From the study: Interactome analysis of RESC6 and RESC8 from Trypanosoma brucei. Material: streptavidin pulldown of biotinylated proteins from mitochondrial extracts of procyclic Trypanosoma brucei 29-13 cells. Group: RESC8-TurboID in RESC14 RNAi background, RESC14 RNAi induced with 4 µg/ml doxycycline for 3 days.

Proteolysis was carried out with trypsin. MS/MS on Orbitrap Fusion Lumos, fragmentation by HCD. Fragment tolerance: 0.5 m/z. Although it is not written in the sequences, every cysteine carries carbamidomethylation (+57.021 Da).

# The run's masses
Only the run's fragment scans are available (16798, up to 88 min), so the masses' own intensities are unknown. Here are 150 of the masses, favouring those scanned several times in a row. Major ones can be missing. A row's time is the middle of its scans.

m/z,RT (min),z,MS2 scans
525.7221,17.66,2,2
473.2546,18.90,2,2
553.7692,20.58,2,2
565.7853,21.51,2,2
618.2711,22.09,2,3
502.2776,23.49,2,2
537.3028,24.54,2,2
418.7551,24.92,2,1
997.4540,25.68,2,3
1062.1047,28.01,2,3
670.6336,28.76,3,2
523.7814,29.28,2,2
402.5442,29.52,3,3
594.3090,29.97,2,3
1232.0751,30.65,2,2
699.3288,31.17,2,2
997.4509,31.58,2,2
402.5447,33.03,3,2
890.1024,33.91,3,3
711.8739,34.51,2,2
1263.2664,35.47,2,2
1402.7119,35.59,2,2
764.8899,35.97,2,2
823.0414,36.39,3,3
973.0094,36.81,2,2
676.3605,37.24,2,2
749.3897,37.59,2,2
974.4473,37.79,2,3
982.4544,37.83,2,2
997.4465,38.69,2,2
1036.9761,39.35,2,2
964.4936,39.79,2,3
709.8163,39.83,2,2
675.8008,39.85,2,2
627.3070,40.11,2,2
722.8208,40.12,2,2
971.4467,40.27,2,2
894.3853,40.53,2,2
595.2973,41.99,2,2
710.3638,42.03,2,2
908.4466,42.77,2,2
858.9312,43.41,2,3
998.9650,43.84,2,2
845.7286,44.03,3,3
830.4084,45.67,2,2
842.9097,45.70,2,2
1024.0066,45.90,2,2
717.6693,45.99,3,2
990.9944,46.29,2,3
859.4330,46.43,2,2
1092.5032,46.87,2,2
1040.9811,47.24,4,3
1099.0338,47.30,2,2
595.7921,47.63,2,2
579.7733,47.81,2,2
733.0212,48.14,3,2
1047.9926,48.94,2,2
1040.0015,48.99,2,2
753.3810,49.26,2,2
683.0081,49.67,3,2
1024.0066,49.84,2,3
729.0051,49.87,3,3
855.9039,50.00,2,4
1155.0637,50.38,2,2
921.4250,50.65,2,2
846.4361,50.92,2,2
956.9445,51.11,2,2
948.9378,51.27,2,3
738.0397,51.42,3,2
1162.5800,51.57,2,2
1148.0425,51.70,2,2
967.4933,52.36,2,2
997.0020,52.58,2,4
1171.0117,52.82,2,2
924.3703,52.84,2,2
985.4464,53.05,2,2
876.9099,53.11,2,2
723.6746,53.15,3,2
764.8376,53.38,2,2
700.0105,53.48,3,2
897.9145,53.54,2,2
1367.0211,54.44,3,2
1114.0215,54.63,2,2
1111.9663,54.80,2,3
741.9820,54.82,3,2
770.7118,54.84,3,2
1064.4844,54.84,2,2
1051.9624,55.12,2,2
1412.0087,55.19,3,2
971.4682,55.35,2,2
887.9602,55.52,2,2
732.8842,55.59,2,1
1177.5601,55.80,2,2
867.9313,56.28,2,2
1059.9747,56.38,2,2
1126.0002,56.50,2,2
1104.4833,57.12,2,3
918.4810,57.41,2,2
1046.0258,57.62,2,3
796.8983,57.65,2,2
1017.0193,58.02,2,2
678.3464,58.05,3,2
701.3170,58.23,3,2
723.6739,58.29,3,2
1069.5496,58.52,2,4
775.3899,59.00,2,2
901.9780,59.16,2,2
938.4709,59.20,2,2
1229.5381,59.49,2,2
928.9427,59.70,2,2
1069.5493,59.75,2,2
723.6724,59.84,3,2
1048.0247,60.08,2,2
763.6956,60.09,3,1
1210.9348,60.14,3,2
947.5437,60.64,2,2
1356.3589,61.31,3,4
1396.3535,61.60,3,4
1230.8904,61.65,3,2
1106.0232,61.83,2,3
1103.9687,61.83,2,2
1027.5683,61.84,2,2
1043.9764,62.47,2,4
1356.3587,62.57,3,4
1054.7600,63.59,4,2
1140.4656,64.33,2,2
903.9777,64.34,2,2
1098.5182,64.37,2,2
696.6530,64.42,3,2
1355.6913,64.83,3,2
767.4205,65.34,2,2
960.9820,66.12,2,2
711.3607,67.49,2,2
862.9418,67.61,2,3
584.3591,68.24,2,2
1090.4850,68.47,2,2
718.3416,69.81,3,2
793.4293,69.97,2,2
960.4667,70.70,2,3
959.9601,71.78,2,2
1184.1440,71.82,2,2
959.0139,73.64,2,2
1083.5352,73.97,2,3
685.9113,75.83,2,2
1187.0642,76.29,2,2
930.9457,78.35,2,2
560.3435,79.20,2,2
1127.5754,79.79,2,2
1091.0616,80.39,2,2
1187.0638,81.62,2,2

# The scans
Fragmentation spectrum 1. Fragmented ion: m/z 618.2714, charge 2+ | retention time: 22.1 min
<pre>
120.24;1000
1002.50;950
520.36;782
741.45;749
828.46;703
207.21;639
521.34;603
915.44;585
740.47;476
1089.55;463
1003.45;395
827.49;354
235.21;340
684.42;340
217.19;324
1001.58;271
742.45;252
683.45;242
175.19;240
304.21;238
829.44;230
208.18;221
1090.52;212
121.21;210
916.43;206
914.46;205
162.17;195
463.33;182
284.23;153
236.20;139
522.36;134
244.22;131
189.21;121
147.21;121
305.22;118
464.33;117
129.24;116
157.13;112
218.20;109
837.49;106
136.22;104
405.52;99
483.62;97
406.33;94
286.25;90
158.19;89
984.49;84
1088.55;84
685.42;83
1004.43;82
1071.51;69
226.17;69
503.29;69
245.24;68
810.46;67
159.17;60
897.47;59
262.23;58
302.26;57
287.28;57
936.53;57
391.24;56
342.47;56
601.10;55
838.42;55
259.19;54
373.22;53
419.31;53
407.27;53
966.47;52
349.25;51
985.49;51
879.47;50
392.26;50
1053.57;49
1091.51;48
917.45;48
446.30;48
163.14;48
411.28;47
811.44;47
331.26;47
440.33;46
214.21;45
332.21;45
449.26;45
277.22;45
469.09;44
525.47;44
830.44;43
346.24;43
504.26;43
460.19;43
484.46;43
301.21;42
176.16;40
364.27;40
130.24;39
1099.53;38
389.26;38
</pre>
Marked peaks: 175.19: y1 +R, 262.23: y2 +S, 349.25: y3 +S, 406.33: y4 +G, 463.33: y5 +G, 520.36: y6 +G, 683.45: y7 +Y, 740.47: y8 +G, 827.49: y9 +S, 914.46: y10 +S, 1001.58: y11 +S, 1088.55: y12 +S, 235.21: b2 +FS, 830.44: b9, 157.13: y1-18, 244.22: y2-18, 331.26: y3-18, 389.26: y4-17, 446.30: y5-17, 503.29: y6-17, 810.46: y9-17, 897.47: y10-17, 984.49: y11-17, 1071.51: y12-17, 217.19: b2-18, 304.21: b3-18, 391.24: b4-18, 207.21: a2, 136.22: immonium Y, 985.49: y11-17 iso1
Matches: {"FSSSSGYGGGSSR": 0.99}
Source protein: Keratin, type I cytoskeletal 9 (KRT9, P35527, Homo sapiens) (or a close relative), a common contaminant

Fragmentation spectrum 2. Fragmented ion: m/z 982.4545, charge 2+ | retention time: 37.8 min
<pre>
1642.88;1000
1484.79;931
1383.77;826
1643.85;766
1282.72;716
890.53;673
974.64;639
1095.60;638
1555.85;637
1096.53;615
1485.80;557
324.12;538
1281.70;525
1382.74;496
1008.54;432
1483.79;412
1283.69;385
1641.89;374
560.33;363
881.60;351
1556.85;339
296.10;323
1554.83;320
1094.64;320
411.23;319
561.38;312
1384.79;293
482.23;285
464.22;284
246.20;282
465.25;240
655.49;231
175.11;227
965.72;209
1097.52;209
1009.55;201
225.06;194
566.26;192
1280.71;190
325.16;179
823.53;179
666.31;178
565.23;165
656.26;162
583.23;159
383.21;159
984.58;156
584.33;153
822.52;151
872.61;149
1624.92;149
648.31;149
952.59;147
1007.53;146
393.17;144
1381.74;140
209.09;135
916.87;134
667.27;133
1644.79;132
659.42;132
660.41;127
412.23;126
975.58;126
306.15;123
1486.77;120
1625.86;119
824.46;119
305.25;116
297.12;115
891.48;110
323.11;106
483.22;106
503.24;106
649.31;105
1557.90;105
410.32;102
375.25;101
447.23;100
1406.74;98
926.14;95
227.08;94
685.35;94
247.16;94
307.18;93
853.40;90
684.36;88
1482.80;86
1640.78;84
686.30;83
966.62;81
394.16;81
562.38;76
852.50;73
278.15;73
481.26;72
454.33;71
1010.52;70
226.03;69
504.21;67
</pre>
Marked peaks: 175.11: y1 +R, 246.20: y2 +A, 375.25: y3 +E, 503.24: y5 +GA, 560.33: y6 +G, 659.42: y7 +V, 822.52: y8 +Y, 1007.53: y10 +GQ, 1094.64: y11 +S, 1280.71: y12 +W, 1381.74: y13 +T, 1482.80: y14 +T, 1640.78: y16 +SA, 324.12: b3 +N[Deamidated]AH, 411.23: b4 +S, 482.23: b5 +A, 583.23: b6 +T, 684.36: b7 +T, 306.15: b3-18, 393.17: b4-18, 464.22: b5-18, 565.23: b6-18, 566.26: b6-17, 666.31: b7-18, 852.50: b8-18, 853.40: b8-17, 296.10: a3, 383.21: a4, 454.33: a5, 483.22: b5 iso1
Matches: {"N[Deamidated]AHSATTWSGQYVGGAEAR": 0.90}
Source protein: Streptavidin (P22629, Streptomyces avidinii), a common contaminant

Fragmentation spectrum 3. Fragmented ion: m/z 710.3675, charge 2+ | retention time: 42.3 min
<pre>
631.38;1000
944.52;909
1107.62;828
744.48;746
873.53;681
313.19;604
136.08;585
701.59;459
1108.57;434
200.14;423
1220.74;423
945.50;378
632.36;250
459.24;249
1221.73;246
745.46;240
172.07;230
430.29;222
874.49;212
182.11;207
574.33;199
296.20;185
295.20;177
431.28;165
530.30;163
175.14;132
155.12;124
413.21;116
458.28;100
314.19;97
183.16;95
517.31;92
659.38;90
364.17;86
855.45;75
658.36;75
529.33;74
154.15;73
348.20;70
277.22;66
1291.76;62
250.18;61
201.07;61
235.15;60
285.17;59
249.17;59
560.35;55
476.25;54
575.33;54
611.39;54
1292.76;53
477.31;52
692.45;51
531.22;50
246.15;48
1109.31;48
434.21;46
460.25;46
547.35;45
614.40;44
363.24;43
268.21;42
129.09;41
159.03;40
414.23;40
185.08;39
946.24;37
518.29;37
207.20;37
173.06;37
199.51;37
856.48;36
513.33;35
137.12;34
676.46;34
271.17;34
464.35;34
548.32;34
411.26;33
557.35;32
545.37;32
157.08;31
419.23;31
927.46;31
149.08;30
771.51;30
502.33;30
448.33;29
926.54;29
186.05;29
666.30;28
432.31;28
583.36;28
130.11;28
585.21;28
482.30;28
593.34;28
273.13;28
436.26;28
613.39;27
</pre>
Marked peaks: 175.14: y1 +R, 246.15: y2 +A, 430.29: y4 +PS, 517.31: y5 +S, 574.33: y6 +G, 631.38: y7 +G, 744.48: y8 +L, 873.53: y9 +E, 944.52: y10 +A, 1107.62: y11 +Y, 1220.74: y12 +L, 1291.76: y13 +A, 200.14: b2 +QA, 313.19: b3 +L, 476.25: b4 +Y, 547.35: b5 +A, 676.46: b6 +E, 413.21: y4-17, 557.35: y6-17, 613.39: y7-18, 614.40: y7-17, 855.45: y9-18, 926.54: y10-18, 927.46: y10-17, 182.11: b2-18, 295.20: b3-18, 296.20: b3-17, 458.28: b4-18, 459.24: b4-17, 529.33: b5-18, 530.30: b5-17, 658.36: b6-18, 659.38: b6-17, 771.51: b7-18, 172.07: a2, 285.17: a3, 448.33: a4, 701.59: prec-18(2+), 136.08: immonium Y, 414.23: y4-17 iso1, 460.25: b4-17 iso1, 518.29: y5 iso1, 531.22: b5-17 iso1, 575.33: y6 iso1, 632.36: y7 iso1, 745.46: y8 iso1, 874.49: y9 iso1, 945.50: y10 iso1, 1108.57: y11 iso1, 1221.73: y12 iso1, 1292.76: y13 iso1
Matches: {"QALYAELGGSPSAR": 0.99}
Source protein: Kinteoplast poly(A) polymerase complex 1 subunit (Tb11.01.7510, Q381K1)

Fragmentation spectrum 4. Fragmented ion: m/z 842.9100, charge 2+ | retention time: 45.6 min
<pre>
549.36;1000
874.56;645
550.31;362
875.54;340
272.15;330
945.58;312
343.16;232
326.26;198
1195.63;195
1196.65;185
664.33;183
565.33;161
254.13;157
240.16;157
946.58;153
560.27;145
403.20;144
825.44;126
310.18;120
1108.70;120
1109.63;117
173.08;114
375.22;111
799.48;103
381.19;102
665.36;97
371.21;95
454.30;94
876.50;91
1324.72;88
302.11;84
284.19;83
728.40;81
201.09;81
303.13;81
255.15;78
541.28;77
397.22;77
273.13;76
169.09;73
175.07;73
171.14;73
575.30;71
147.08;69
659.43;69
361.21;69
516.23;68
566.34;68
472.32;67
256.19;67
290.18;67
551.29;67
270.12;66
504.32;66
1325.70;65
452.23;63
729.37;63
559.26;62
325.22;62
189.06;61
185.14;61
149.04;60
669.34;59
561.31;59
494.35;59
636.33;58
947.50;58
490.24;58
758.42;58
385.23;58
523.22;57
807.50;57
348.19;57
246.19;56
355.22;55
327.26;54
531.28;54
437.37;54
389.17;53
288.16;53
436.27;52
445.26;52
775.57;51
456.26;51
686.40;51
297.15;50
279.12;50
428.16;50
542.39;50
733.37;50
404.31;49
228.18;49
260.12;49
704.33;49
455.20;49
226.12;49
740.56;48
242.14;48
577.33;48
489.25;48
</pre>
Marked peaks: 147.08: y1 +K, 310.18: y2 +Y, 381.19: y3 +A, 452.23: y4 +A, 549.36: y5 +P, 664.33: y6 +D, 874.56: y8 +PI, 945.58: y9 +A, 1108.70: y10 +Y, 1195.63: y11 +S, 1324.72: y12 +E, 799.48: y15(2+) +TTA, 189.06: b2 +ST, 290.18: b3 +T, 361.21: b4 +A, 490.24: b5 +E, 577.33: b6 +S, 171.14: b2-18, 272.15: b3-18, 343.16: b4-18, 472.32: b5-18, 559.26: b6-18, 560.27: b6-17, 550.31: y5 iso1, 561.31: b6-17 iso1, 665.36: y6 iso1, 875.54: y8 iso1, 946.58: y9 iso1, 1196.65: y11 iso1, 1325.70: y12 iso1
Matches: {"STTAESYAPIDPAAYK": 0.99}
Source protein: Microtubule-associated protein 2 (Tb10.v4.0052, Q4FKN8)

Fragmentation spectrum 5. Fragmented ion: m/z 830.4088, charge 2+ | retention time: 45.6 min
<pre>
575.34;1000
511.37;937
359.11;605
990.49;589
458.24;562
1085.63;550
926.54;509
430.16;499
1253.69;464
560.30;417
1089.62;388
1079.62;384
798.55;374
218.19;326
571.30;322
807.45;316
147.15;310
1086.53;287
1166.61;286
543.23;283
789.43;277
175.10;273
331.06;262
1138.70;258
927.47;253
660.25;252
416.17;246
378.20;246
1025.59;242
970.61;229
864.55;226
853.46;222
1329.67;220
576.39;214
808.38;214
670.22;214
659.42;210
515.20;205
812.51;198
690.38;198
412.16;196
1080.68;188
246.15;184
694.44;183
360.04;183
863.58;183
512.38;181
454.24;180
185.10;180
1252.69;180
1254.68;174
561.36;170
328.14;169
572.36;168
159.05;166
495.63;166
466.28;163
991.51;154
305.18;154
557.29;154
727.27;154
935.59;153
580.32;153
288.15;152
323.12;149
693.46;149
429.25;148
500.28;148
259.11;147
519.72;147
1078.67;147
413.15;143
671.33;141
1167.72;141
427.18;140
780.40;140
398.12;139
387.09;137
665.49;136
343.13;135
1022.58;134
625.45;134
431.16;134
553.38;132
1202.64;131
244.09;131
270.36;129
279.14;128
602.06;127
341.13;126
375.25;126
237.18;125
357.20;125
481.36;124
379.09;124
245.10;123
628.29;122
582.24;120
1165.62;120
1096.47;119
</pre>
Marked peaks: 147.15: y1 +K, 218.19: y2 +A, 575.34: y5 +PM[Oxidation]I, 690.38: y6 +D, 853.46: y7 +Y, 990.49: y8 +H, 1089.62: y9 +V, 1202.64: y10 +L, 602.06: y10(2+), 244.09: b3 +AGD, 359.11: b4 +D, 458.24: b5 +V, 571.30: b6 +L, 807.45: b8 +VH, 970.61: b9 +Y, 1085.63: b10 +D, 1329.67: b12 +PM[Oxidation], 341.13: b4-18, 553.38: b6-18, 789.43: b8-18, 360.04: b4 iso1, 576.39: y5 iso1, 808.38: b8 iso1, 991.51: y8 iso1, 1086.53: b10 iso1
Matches: {"AGDDVLVHYDPM[Oxidation]IAK": 0.99}
Source protein: 3-methylcrotonyl-CoA carboxylase, putative (Tb08.10K10.840, Q57YQ4)

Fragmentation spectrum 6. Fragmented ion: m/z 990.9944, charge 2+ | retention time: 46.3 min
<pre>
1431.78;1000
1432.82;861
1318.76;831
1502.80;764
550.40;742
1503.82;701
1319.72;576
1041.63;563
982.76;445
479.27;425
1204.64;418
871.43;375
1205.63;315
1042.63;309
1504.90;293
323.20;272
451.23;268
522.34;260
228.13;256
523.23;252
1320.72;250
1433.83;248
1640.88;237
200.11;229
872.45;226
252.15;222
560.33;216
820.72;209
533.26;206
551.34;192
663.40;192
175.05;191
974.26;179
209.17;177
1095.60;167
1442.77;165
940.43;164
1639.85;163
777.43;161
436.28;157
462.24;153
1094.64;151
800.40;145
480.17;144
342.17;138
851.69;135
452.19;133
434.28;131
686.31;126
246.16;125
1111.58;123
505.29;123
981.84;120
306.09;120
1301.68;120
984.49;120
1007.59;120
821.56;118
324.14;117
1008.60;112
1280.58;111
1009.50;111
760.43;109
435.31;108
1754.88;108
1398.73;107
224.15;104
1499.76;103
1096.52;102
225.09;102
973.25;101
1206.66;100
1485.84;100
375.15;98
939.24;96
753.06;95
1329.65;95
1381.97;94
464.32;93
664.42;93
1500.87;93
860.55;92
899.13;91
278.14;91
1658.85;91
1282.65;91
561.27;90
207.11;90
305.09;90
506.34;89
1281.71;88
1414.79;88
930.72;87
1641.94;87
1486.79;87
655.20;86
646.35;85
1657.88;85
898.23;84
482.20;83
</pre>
Marked peaks: 175.05: y1 +R, 686.31: y5, 800.40: y6 +N, 871.43: y7 +A, 984.49: y8 +I, 1041.63: y9 +G, 1204.64: y10 +Y, 1318.76: y11 +N, 1431.78: y12 +L, 1502.80: y13 +A, 1639.85: y14 +H, 228.13: b2 +NL, 342.17: b3 +N, 479.27: b4 +H, 550.40: b5 +A, 663.40: b6 +L, 777.43: b7 +N, 940.43: b8 +Y, 434.28: y3-18, 505.29: y4-18, 1301.68: y11-17, 462.24: b4-17, 533.26: b5-17, 646.35: b6-17, 760.43: b7-17, 200.11: a2, 451.23: a4, 522.34: a5, 480.17: b4 iso1, 551.34: b5 iso1, 664.42: b6 iso1, 872.45: y7 iso1, 1042.63: y9 iso1, 1205.63: y10 iso1, 1319.72: y11 iso1, 1432.82: y12 iso1, 1503.82: y13 iso1
Matches: {"NLNHALNYGIANYAYNR": 0.99}
Source protein: Uncharacterized protein (30M24.380, Q586P5)

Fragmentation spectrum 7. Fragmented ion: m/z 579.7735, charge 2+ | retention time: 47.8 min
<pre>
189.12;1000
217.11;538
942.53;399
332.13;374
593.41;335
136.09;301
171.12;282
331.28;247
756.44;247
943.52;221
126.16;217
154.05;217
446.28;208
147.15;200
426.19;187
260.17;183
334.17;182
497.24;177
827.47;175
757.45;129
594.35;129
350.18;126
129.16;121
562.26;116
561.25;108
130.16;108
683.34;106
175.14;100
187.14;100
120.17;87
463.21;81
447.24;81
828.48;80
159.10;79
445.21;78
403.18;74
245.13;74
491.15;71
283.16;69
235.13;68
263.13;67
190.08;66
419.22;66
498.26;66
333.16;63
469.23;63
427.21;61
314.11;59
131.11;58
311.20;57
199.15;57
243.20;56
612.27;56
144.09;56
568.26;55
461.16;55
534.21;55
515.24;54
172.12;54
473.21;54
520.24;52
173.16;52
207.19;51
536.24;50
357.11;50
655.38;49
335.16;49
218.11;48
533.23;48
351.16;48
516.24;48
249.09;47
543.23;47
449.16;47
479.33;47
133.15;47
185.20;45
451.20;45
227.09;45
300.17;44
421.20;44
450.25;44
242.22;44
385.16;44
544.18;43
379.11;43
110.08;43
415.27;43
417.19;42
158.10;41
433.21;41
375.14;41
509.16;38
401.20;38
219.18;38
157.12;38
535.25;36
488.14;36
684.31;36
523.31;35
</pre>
Marked peaks: 147.15: y1 +K, 260.17: y2 +L, 331.28: y3 +A, 446.28: y4 +D, 593.41: y5 +F, 756.44: y6 +Y, 827.47: y7 +A, 942.53: y8 +D, 217.11: b2 +SE, 332.13: b3 +D, 403.18: b4 +A, 129.16: y1-18, 242.22: y2-18, 243.20: y2-17, 199.15: b2-18, 314.11: b3-18, 385.16: b4-18, 189.12: a2, 120.17: immonium F, 136.09: immonium Y, 447.24: y4 iso1, 594.35: y5 iso1, 757.45: y6 iso1, 828.48: y7 iso1, 943.52: y8 iso1
Matches: {"SEDAYFDALK": 0.99}
Source protein: Uncharacterized protein (Tb03.25B21.124, Q57XJ6)

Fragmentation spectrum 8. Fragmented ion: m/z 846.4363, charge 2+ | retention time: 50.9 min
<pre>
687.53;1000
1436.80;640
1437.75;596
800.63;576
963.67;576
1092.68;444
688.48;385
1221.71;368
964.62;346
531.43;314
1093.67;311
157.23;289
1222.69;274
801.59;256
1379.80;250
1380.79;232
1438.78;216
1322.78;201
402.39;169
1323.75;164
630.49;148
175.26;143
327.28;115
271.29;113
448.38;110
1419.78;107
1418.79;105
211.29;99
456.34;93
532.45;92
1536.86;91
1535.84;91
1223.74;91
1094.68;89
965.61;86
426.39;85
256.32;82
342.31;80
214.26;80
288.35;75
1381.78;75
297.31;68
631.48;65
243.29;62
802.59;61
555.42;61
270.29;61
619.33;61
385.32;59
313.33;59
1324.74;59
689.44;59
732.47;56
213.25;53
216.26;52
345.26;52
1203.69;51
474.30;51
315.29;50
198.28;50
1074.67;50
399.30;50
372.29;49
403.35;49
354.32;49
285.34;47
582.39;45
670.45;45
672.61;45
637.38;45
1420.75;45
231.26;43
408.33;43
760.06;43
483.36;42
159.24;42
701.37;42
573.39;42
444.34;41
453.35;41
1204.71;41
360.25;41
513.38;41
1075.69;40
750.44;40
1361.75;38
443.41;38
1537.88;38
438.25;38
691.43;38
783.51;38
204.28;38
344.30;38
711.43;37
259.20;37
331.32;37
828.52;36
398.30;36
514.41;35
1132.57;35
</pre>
Marked peaks: 175.26: y1 +R, 288.35: y2 +L, 402.39: y3 +N, 531.43: y4 +E, 630.49: y5 +V, 687.53: y6 +G, 800.63: y7 +L, 963.67: y8 +Y, 1092.68: y9 +E, 1221.71: y10 +E, 1322.78: y11 +T, 1379.80: y12 +G, 1436.80: y13 +G, 1535.84: y14 +V, 157.23: b2 +GV, 256.32: b3 +V, 313.33: b4 +G, 270.29: y2-18, 271.29: y2-17, 385.32: y3-17, 513.38: y4-18, 670.45: y6-17, 783.51: y7-17, 1074.67: y9-18, 1203.69: y10-18, 1361.75: y12-18, 1418.79: y13-18, 1419.78: y13-17, 453.35: b6-18, 582.39: b7-18, 711.43: b8-18, 285.34: a4, 342.31: a5, 443.41: a6, 403.35: y3 iso1, 532.45: y4 iso1, 631.48: y5 iso1, 688.48: y6 iso1, 801.59: y7 iso1, 964.62: y8 iso1, 1093.67: y9 iso1, 1222.69: y10 iso1, 1323.75: y11 iso1, 1380.79: y12 iso1, 1420.75: y13-17 iso1, 1437.75: y13 iso1, 1536.86: y14 iso1
Matches: {"GVVGGTEEYLGVENLR": 0.99}
Source protein: Acetyl-CoA carboxylase, putative (Tb08.10K10.720, Q57YR7)

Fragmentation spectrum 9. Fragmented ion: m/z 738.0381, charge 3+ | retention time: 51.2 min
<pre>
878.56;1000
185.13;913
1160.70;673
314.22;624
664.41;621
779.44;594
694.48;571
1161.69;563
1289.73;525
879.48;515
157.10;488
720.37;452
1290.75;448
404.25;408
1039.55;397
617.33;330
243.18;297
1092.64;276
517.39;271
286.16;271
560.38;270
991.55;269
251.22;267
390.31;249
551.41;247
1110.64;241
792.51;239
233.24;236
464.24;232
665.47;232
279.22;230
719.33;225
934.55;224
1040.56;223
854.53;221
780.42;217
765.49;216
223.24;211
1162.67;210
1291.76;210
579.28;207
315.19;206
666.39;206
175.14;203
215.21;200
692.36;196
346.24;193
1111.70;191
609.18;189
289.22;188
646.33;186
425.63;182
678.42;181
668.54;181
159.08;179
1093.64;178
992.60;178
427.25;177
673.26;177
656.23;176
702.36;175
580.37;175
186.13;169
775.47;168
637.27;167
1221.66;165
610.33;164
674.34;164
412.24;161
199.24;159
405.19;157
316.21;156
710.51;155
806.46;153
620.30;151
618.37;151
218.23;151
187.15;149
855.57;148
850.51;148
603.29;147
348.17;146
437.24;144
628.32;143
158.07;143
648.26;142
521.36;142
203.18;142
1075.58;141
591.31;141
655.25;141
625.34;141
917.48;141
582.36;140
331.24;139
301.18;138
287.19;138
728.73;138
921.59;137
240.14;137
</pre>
Marked peaks: 218.23: y2 +AK, 289.22: y3 +A, 404.25: y4 +N[Deamidated], 517.39: y5 +I, 792.51: y7 +QF, 921.59: y8 +E, 1092.64: y10 +GN, 1221.66: y11 +E, 437.24: b4, 551.41: b5 +N, 779.44: b7 +ID, 390.31: b7(2+), 878.56: b8 +V, 991.55: b9 +L, 850.51: a8, 664.41: y6 or b6, 405.19: y4 iso1, 780.42: b7 iso1, 879.48: b8 iso1, 992.60: b9 iso1, 1093.64: y10 iso1
Matches: {"LGEHNIDVLEGNEQFIN[Deamidated]AAK": 0.98}
Source protein: Trypsin (P00761, Sus scrofa), a common contaminant

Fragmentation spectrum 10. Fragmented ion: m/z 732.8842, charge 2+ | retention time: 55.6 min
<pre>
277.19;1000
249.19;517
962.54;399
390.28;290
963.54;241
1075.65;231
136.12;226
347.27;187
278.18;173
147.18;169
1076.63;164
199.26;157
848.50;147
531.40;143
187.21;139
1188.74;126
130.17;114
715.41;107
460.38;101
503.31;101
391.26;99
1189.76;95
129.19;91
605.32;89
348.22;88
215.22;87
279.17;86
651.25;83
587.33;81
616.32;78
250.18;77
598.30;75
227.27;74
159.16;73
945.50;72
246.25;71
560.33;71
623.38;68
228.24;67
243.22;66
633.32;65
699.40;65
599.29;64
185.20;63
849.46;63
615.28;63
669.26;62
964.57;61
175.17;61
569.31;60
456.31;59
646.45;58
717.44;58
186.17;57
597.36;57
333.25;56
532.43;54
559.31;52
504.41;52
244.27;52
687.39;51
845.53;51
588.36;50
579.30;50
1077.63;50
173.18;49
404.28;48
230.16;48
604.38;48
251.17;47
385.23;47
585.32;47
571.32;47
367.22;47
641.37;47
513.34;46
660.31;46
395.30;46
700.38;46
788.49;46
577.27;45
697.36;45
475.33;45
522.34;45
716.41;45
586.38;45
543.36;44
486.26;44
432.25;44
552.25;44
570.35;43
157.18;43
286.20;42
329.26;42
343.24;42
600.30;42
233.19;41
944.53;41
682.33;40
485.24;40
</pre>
Marked peaks: 147.18: y1 +K, 246.25: y2 +V, 347.27: y3 +T, 460.38: y4 +L, 531.40: y5 +A, 646.45: y6 +D, 848.50: y8 +DS, 962.54: y9 +N, 1075.65: y10 +L, 1188.74: y11 +L, 277.19: b2 +FE, 390.28: b3 +L, 503.31: b4 +L, 129.19: y1-18, 130.17: y1-17, 329.26: y3-18, 944.53: y9-18, 945.50: y9-17, 485.24: b4-18, 249.19: a2, 475.33: a4, 715.41: b6-17 or y7-18, 391.26: b3 iso1, 532.43: y5 iso1, 849.46: y8 iso1, 963.54: y9 iso1, 1076.63: y10 iso1, 1189.76: y11 iso1
Matches: {"FELLNDSDALTVK": 0.99}
Source protein: C2 domain-containing protein (Tb07.28B13.500, Q57WH0)

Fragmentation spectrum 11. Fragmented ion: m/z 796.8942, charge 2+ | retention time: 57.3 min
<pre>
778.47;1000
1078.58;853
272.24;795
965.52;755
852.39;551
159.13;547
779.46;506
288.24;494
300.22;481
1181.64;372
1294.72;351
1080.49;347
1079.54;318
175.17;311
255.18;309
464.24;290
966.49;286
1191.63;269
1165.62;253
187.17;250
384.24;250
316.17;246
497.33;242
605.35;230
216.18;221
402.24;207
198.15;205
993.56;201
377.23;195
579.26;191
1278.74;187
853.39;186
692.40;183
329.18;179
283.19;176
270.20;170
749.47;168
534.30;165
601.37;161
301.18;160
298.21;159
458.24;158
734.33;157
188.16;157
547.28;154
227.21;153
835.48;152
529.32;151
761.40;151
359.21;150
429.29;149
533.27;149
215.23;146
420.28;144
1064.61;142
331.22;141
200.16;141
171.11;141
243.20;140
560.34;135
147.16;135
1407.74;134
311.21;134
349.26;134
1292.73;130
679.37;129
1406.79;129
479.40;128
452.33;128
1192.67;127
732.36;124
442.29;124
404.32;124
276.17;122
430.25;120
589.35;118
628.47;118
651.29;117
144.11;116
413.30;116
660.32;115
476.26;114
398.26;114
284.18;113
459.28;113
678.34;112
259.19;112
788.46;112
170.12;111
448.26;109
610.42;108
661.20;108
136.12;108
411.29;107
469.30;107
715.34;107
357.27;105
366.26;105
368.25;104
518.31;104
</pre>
Marked peaks: 175.17: y1 +R, 464.24: y3 +CE, 579.26: y4 +D, 692.40: y5 +I, 852.39: y6 +C, 965.52: y7 +L, 1078.58: y8 +L, 1191.63: y9 +L, 1292.73: y10 +T, 1406.79: y11 +N, 187.17: b2 +SV, 301.18: b3 +N, 402.24: b4 +T, 628.47: b6 +LL, 283.19: b3-18, 384.24: b4-18, 497.33: b5-18, 610.42: b6-18, 159.13: a2, 853.39: y6 iso1, 966.49: y7 iso1, 1079.54: y8 iso1, 1192.67: y9 iso1, 1407.74: y11 iso1
Matches: {"SVNTLLLCIDCER": 0.99}
Source protein: EngB-type G domain-containing protein (Tb07.22O10.800, Q57XL1)

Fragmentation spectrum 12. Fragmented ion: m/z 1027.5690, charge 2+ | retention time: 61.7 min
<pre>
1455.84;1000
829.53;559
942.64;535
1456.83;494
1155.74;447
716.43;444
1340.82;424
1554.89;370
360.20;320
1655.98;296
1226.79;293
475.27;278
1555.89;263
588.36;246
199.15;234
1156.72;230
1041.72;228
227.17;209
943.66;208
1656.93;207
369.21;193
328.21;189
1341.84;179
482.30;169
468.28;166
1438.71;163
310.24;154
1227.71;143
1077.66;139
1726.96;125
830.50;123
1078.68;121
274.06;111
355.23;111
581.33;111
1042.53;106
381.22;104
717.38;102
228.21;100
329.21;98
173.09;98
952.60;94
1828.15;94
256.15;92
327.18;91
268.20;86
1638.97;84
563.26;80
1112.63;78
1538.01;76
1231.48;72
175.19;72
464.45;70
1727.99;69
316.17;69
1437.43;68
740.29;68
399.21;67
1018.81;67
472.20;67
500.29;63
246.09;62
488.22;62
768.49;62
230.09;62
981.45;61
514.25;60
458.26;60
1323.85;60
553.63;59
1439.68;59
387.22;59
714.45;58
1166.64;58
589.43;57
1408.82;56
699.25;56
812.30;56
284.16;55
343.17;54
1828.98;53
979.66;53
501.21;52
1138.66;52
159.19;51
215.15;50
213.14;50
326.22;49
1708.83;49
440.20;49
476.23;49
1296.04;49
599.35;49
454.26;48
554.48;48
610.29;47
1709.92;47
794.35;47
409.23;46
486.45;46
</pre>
Marked peaks: 175.19: y1 +R, 246.09: y2 +A, 360.20: y3 +N, 475.27: y4 +D, 588.36: y5 +I, 716.43: y6 +Q, 829.53: y7 +L, 942.64: y8 +L, 1041.72: y9 +V, 1155.74: y10 +N, 1226.79: y11 +A, 1340.82: y12 +N, 1455.84: y13 +D, 1554.89: y14 +V, 1655.98: y15 +T, 1726.96: y16 +A, 1828.15: y17 +T, 227.17: b2 +IL, 328.21: b3 +T, 399.21: b4 +A, 500.29: b5 +T, 599.35: b6 +V, 714.45: b7 +D, 1112.63: b11, 343.17: y3-17, 458.26: y4-17, 1138.66: y10-17, 1323.85: y12-17, 1438.71: y13-17, 1638.97: y15-17, 310.24: b3-18, 381.22: b4-18, 482.30: b5-18, 581.33: b6-18, 199.15: a2, 1018.81: prec-18(2+), 476.23: y4 iso1, 589.43: y5 iso1, 717.38: y6 iso1, 830.50: y7 iso1, 943.66: y8 iso1, 1042.53: y9 iso1, 1156.72: y10 iso1, 1227.71: y11 iso1, 1341.84: y12 iso1, 1439.68: y13-17 iso1, 1456.83: y13 iso1, 1555.89: y14 iso1, 1656.93: y15 iso1, 1727.99: y16 iso1, 1828.98: y17 iso1
Matches: {"ILTATVDNANVLLQIDNAR": 0.99}
Source protein: Keratin, type I cytoskeletal 14 (KRT14, P02533, Homo sapiens) (or a close relative), a common contaminant

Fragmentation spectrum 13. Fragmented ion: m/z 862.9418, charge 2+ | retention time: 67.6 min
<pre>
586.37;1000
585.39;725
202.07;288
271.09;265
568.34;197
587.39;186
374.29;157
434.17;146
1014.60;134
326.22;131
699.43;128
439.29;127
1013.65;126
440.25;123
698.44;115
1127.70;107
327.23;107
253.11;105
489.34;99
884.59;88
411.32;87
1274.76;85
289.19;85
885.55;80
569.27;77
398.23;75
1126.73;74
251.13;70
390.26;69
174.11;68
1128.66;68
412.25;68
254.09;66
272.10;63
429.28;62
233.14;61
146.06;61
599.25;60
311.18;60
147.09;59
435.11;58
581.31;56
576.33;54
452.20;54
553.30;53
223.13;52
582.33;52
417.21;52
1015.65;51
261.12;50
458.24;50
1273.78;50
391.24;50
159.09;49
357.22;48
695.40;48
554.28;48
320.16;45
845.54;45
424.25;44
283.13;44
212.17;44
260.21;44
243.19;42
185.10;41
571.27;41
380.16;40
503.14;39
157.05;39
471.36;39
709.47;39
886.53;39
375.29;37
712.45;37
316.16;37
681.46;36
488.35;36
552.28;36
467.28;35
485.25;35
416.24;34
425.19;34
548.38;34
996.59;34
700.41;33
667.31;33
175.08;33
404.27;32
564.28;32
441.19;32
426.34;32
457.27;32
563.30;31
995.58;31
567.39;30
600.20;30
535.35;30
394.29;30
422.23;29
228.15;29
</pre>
Marked peaks: 260.21: y2 +IK, 374.29: y3 +N, 488.35: y4 +N, 585.39: y5 +P, 698.44: y6 +I, 884.59: y7 +W, 1013.65: y8 +E, 1126.73: y9 +I, 1273.78: y10 +F, 202.07: b2 +NS, 289.19: b3 +S, 452.20: b4 +Y, 599.25: b5 +F, 712.45: b6 +I, 243.19: y2-17, 357.22: y3-17, 471.36: y4-17, 567.39: y5-18, 568.34: y5-17, 681.46: y6-17, 995.58: y8-18, 996.59: y8-17, 185.10: b2-17, 271.09: b3-18, 434.17: b4-18, 581.31: b5-18, 695.40: b6-17, 174.11: a2, 261.12: a3, 424.25: a4, 571.27: a5, 159.09: immonium W, 375.29: y3 iso1, 569.27: y5-17 iso1, 600.20: b5 iso1
Matches: {"NSSYFIEWIPNNIK": 0.99}
Source protein: Tubulin beta chain (TB927.1.2330, Q4GYY6)

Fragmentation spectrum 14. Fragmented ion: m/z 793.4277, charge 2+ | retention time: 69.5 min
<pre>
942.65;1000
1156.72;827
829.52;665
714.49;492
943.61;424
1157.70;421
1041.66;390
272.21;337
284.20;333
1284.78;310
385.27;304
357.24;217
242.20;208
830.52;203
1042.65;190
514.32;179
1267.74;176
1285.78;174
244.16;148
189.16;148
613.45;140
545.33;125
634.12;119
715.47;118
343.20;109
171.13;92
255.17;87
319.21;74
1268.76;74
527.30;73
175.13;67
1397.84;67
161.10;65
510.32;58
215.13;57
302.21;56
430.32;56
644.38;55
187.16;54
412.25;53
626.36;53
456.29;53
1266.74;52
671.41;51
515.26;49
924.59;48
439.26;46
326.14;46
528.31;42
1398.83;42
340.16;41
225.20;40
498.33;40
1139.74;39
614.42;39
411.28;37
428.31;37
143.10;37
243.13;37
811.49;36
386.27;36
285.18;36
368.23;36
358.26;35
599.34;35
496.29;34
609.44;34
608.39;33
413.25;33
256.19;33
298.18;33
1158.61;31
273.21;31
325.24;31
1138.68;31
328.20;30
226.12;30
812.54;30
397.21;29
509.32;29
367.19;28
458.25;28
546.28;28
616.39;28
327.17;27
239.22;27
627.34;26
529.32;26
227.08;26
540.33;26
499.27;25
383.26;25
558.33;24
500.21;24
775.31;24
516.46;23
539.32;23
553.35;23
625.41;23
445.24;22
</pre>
Marked peaks: 175.13: y1 +R, 272.21: y2 +P, 385.27: y3 +L, 514.32: y4 +E, 613.45: y5 +V, 714.49: y6 +T, 829.52: y7 +D, 942.65: y8 +L, 1041.66: y9 +V, 1156.72: y10 +D, 1284.78: y11 +Q, 1397.84: y12 +L, 189.16: b2 +ST, 302.21: b3 +L, 430.32: b4 +Q, 545.33: b5 +D, 644.38: b6 +V, 255.17: y2-17, 811.49: y7-18, 924.59: y8-18, 1138.68: y10-18, 1139.74: y10-17, 1266.74: y11-18, 1267.74: y11-17, 634.12: y11-18(2+), 171.13: b2-18, 284.20: b3-18, 412.25: b4-18, 527.30: b5-18, 626.36: b6-18, 161.10: a2, 616.39: a6, 386.27: y3 iso1, 515.26: y4 iso1, 546.28: b5 iso1, 614.42: y5 iso1, 715.47: y6 iso1, 830.52: y7 iso1, 943.61: y8 iso1, 1042.65: y9 iso1, 1157.70: y10 iso1, 1268.76: y11-17 iso1, 1285.78: y11 iso1, 1398.83: y12 iso1
Matches: {"STLQDVLDTVELPR": 0.99}
Source protein: Uncharacterized protein (Tb11.39.0010, Q386X1)

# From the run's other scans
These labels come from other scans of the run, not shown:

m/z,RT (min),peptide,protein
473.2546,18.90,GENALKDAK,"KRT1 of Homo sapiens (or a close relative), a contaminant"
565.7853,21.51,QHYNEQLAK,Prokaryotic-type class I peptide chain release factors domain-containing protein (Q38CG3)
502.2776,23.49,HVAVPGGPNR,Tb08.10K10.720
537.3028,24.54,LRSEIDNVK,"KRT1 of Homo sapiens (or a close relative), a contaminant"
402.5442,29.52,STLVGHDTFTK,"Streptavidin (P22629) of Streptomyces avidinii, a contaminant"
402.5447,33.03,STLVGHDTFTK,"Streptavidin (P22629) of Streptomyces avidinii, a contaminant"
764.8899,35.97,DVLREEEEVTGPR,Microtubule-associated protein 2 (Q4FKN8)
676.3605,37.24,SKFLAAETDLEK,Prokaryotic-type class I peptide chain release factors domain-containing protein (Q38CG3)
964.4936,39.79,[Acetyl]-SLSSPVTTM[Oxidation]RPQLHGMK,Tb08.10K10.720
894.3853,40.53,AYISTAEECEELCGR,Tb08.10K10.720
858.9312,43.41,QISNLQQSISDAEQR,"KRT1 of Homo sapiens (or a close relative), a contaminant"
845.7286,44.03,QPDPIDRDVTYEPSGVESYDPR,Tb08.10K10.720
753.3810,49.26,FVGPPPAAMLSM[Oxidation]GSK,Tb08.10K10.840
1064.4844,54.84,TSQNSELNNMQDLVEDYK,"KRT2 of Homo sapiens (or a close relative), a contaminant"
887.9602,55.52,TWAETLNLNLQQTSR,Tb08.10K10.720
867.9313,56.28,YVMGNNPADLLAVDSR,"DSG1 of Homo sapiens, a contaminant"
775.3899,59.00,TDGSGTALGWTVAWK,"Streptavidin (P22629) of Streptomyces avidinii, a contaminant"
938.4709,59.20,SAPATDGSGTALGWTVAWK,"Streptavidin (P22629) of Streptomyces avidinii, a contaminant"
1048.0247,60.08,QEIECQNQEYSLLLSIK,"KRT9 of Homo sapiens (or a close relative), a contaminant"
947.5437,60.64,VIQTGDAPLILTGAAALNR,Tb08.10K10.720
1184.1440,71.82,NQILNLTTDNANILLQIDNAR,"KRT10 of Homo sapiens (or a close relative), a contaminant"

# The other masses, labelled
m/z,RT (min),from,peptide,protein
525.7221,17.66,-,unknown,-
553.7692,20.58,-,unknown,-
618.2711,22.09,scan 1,FSSSSGYGGGSSR,"KRT9 of Homo sapiens (or a close relative), a contaminant"
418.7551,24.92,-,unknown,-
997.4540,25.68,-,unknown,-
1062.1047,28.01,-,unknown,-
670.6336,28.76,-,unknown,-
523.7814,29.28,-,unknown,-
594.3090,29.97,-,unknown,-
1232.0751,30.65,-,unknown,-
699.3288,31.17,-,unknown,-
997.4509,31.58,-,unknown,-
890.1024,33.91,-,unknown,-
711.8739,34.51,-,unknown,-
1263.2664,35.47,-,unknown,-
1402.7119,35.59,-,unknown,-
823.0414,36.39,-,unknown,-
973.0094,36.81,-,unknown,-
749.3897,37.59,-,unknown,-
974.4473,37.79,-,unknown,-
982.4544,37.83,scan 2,N[Deamidated]AHSATTWSGQYVGGAEAR,"Streptavidin (P22629) of Streptomyces avidinii, a contaminant"
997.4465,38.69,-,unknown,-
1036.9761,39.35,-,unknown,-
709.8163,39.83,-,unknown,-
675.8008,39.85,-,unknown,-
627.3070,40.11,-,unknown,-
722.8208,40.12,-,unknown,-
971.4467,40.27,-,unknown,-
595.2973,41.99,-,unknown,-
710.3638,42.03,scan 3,QALYAELGGSPSAR,Kinteoplast poly(A) polymerase complex 1 subunit (Q381K1)
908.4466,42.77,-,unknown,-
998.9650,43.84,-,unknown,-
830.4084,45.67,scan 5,AGDDVLVHYDPM[Oxidation]IAK,Tb08.10K10.840
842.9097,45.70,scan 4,STTAESYAPIDPAAYK,Microtubule-associated protein 2 (Q4FKN8)
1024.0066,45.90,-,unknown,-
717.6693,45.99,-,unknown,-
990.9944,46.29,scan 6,NLNHALNYGIANYAYNR,30M24.380
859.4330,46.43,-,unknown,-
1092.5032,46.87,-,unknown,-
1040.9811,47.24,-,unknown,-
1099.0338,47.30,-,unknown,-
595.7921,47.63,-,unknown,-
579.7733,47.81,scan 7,SEDAYFDALK,Tb03.25B21.124
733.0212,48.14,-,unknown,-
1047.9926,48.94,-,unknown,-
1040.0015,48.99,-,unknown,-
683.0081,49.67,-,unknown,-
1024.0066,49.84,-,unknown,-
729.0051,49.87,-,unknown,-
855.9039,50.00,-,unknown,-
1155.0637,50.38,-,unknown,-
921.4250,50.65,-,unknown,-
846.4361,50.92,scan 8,GVVGGTEEYLGVENLR,Tb08.10K10.720
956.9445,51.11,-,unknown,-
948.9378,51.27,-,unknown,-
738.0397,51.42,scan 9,LGEHNIDVLEGNEQFIN[Deamidated]AAK,"Trypsin (P00761) of Sus scrofa, a contaminant"
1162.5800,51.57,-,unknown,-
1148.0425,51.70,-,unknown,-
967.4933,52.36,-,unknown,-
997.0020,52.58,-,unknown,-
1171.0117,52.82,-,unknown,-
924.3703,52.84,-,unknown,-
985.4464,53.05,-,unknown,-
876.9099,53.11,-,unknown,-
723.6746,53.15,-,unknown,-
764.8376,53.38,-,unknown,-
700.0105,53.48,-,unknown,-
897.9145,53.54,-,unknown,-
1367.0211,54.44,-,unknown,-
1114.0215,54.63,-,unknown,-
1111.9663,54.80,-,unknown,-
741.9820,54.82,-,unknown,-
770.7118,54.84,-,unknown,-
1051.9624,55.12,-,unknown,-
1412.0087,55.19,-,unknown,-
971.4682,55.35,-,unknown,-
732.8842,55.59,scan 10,FELLNDSDALTVK,Tb07.28B13.500
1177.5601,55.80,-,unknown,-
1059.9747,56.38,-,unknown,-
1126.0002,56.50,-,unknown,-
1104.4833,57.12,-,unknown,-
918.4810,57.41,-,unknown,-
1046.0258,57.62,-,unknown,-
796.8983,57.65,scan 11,SVNTLLLCIDCER,Tb07.22O10.800
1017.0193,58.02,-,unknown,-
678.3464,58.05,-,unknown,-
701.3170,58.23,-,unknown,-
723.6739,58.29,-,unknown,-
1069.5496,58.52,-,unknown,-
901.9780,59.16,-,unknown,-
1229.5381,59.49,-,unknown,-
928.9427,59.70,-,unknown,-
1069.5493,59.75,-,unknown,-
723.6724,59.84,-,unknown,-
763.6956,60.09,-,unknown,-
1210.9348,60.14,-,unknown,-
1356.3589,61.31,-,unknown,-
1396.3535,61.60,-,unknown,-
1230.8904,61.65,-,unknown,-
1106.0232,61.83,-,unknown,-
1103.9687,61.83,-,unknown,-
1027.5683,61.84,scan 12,ILTATVDNANVLLQIDNAR,"KRT14 of Homo sapiens (or a close relative), a contaminant"
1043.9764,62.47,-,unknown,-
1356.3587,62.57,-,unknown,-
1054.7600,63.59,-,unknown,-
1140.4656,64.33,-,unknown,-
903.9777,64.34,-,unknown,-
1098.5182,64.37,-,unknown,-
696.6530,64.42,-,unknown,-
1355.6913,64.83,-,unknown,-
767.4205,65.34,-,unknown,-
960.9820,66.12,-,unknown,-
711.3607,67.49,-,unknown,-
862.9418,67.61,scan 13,NSSYFIEWIPNNIK,Tubulin beta chain (Q4GYY6)
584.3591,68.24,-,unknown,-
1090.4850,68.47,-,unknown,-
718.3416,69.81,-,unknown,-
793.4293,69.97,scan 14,STLQDVLDTVELPR,Uncharacterized protein (Q386X1)
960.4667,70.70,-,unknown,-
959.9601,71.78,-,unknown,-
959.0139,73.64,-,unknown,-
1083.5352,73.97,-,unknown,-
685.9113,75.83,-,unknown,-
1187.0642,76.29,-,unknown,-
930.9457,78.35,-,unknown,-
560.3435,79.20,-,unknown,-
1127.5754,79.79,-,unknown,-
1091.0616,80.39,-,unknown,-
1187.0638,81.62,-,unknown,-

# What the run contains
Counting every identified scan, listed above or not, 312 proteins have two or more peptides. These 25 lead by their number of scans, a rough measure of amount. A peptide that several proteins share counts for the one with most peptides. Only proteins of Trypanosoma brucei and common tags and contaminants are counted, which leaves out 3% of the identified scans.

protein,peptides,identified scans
"Streptavidin (P22629, Streptomyces avidinii), a common contaminant",45,514
"Acetyl-CoA carboxylase, putative (Tb08.10K10.720, Q57YR7)",131,249
"Keratin, type II cytoskeletal 1 (KRT1, P04264, Homo sapiens), a common contaminant",67,232
"Keratin, type I cytoskeletal 10 (KRT10, P13645, Homo sapiens), a common contaminant",51,143
"Keratin, type I cytoskeletal 9 (KRT9, P35527, Homo sapiens), a common contaminant",38,105
"Keratin, type II cytoskeletal 2 epidermal (KRT2, P35908, Homo sapiens), a common contaminant",45,90
"Uncharacterized protein (30M24.380, Q586P5)",56,73
"3-methylcrotonyl-CoA carboxylase, putative (Tb08.10K10.840, Q57YQ4)",33,68
"Uncharacterized protein (Tb08.5H5.480, Q57UJ2)",51,58
"Uncharacterized protein (Tb11.39.0010, Q386X1)",36,52
"RNA-editing substrate-binding complex 8 protein HEAT repeats domain-containing protein (Tb10.6k15.0150, Q389W4)",25,50
"Trypsin (P00761, Sus scrofa), a common contaminant",17,47
"Keratin, type II cytoskeletal 5 (KRT5, P13647, Homo sapiens), a common contaminant",34,46
"Complex 1 LYR protein domain-containing protein (Tb10.61.1790, Q388C0)",36,45
"Uncharacterized protein (Tb10.26.0630, Q389K6)",33,40
"Keratin, type I cytoskeletal 14 (KRT14, P02533, Homo sapiens), a common contaminant",30,38
"Prokaryotic-type class I peptide chain release factors domain-containing protein (Tb10.70.7440, Q38CG3)",26,35
"Hornerin (HRNR, Q86YZ3, Homo sapiens), a common contaminant",22,35
"Tubulin beta chain (TB927.1.2330, Q4GYY6)",17,35
"Reiske iron-sulfur protein, mitochondrial (Tb09.211.4700, Q38D40)",17,34
"Tubulin alpha chain (TB927.1.2340, Q4GYY5)",21,33
"Uncharacterized protein (Tb11.47.0024, Q387C7)",24,31
"Kinteoplast poly(A) polymerase complex 1 subunit (Tb11.01.7510, Q381K1)",23,26
"Uncharacterized protein (Tb10.389.1160, Q388Z1)",22,26
"LysM domain-containing protein (Tb05.45E22.300, Q57Z45)",22,26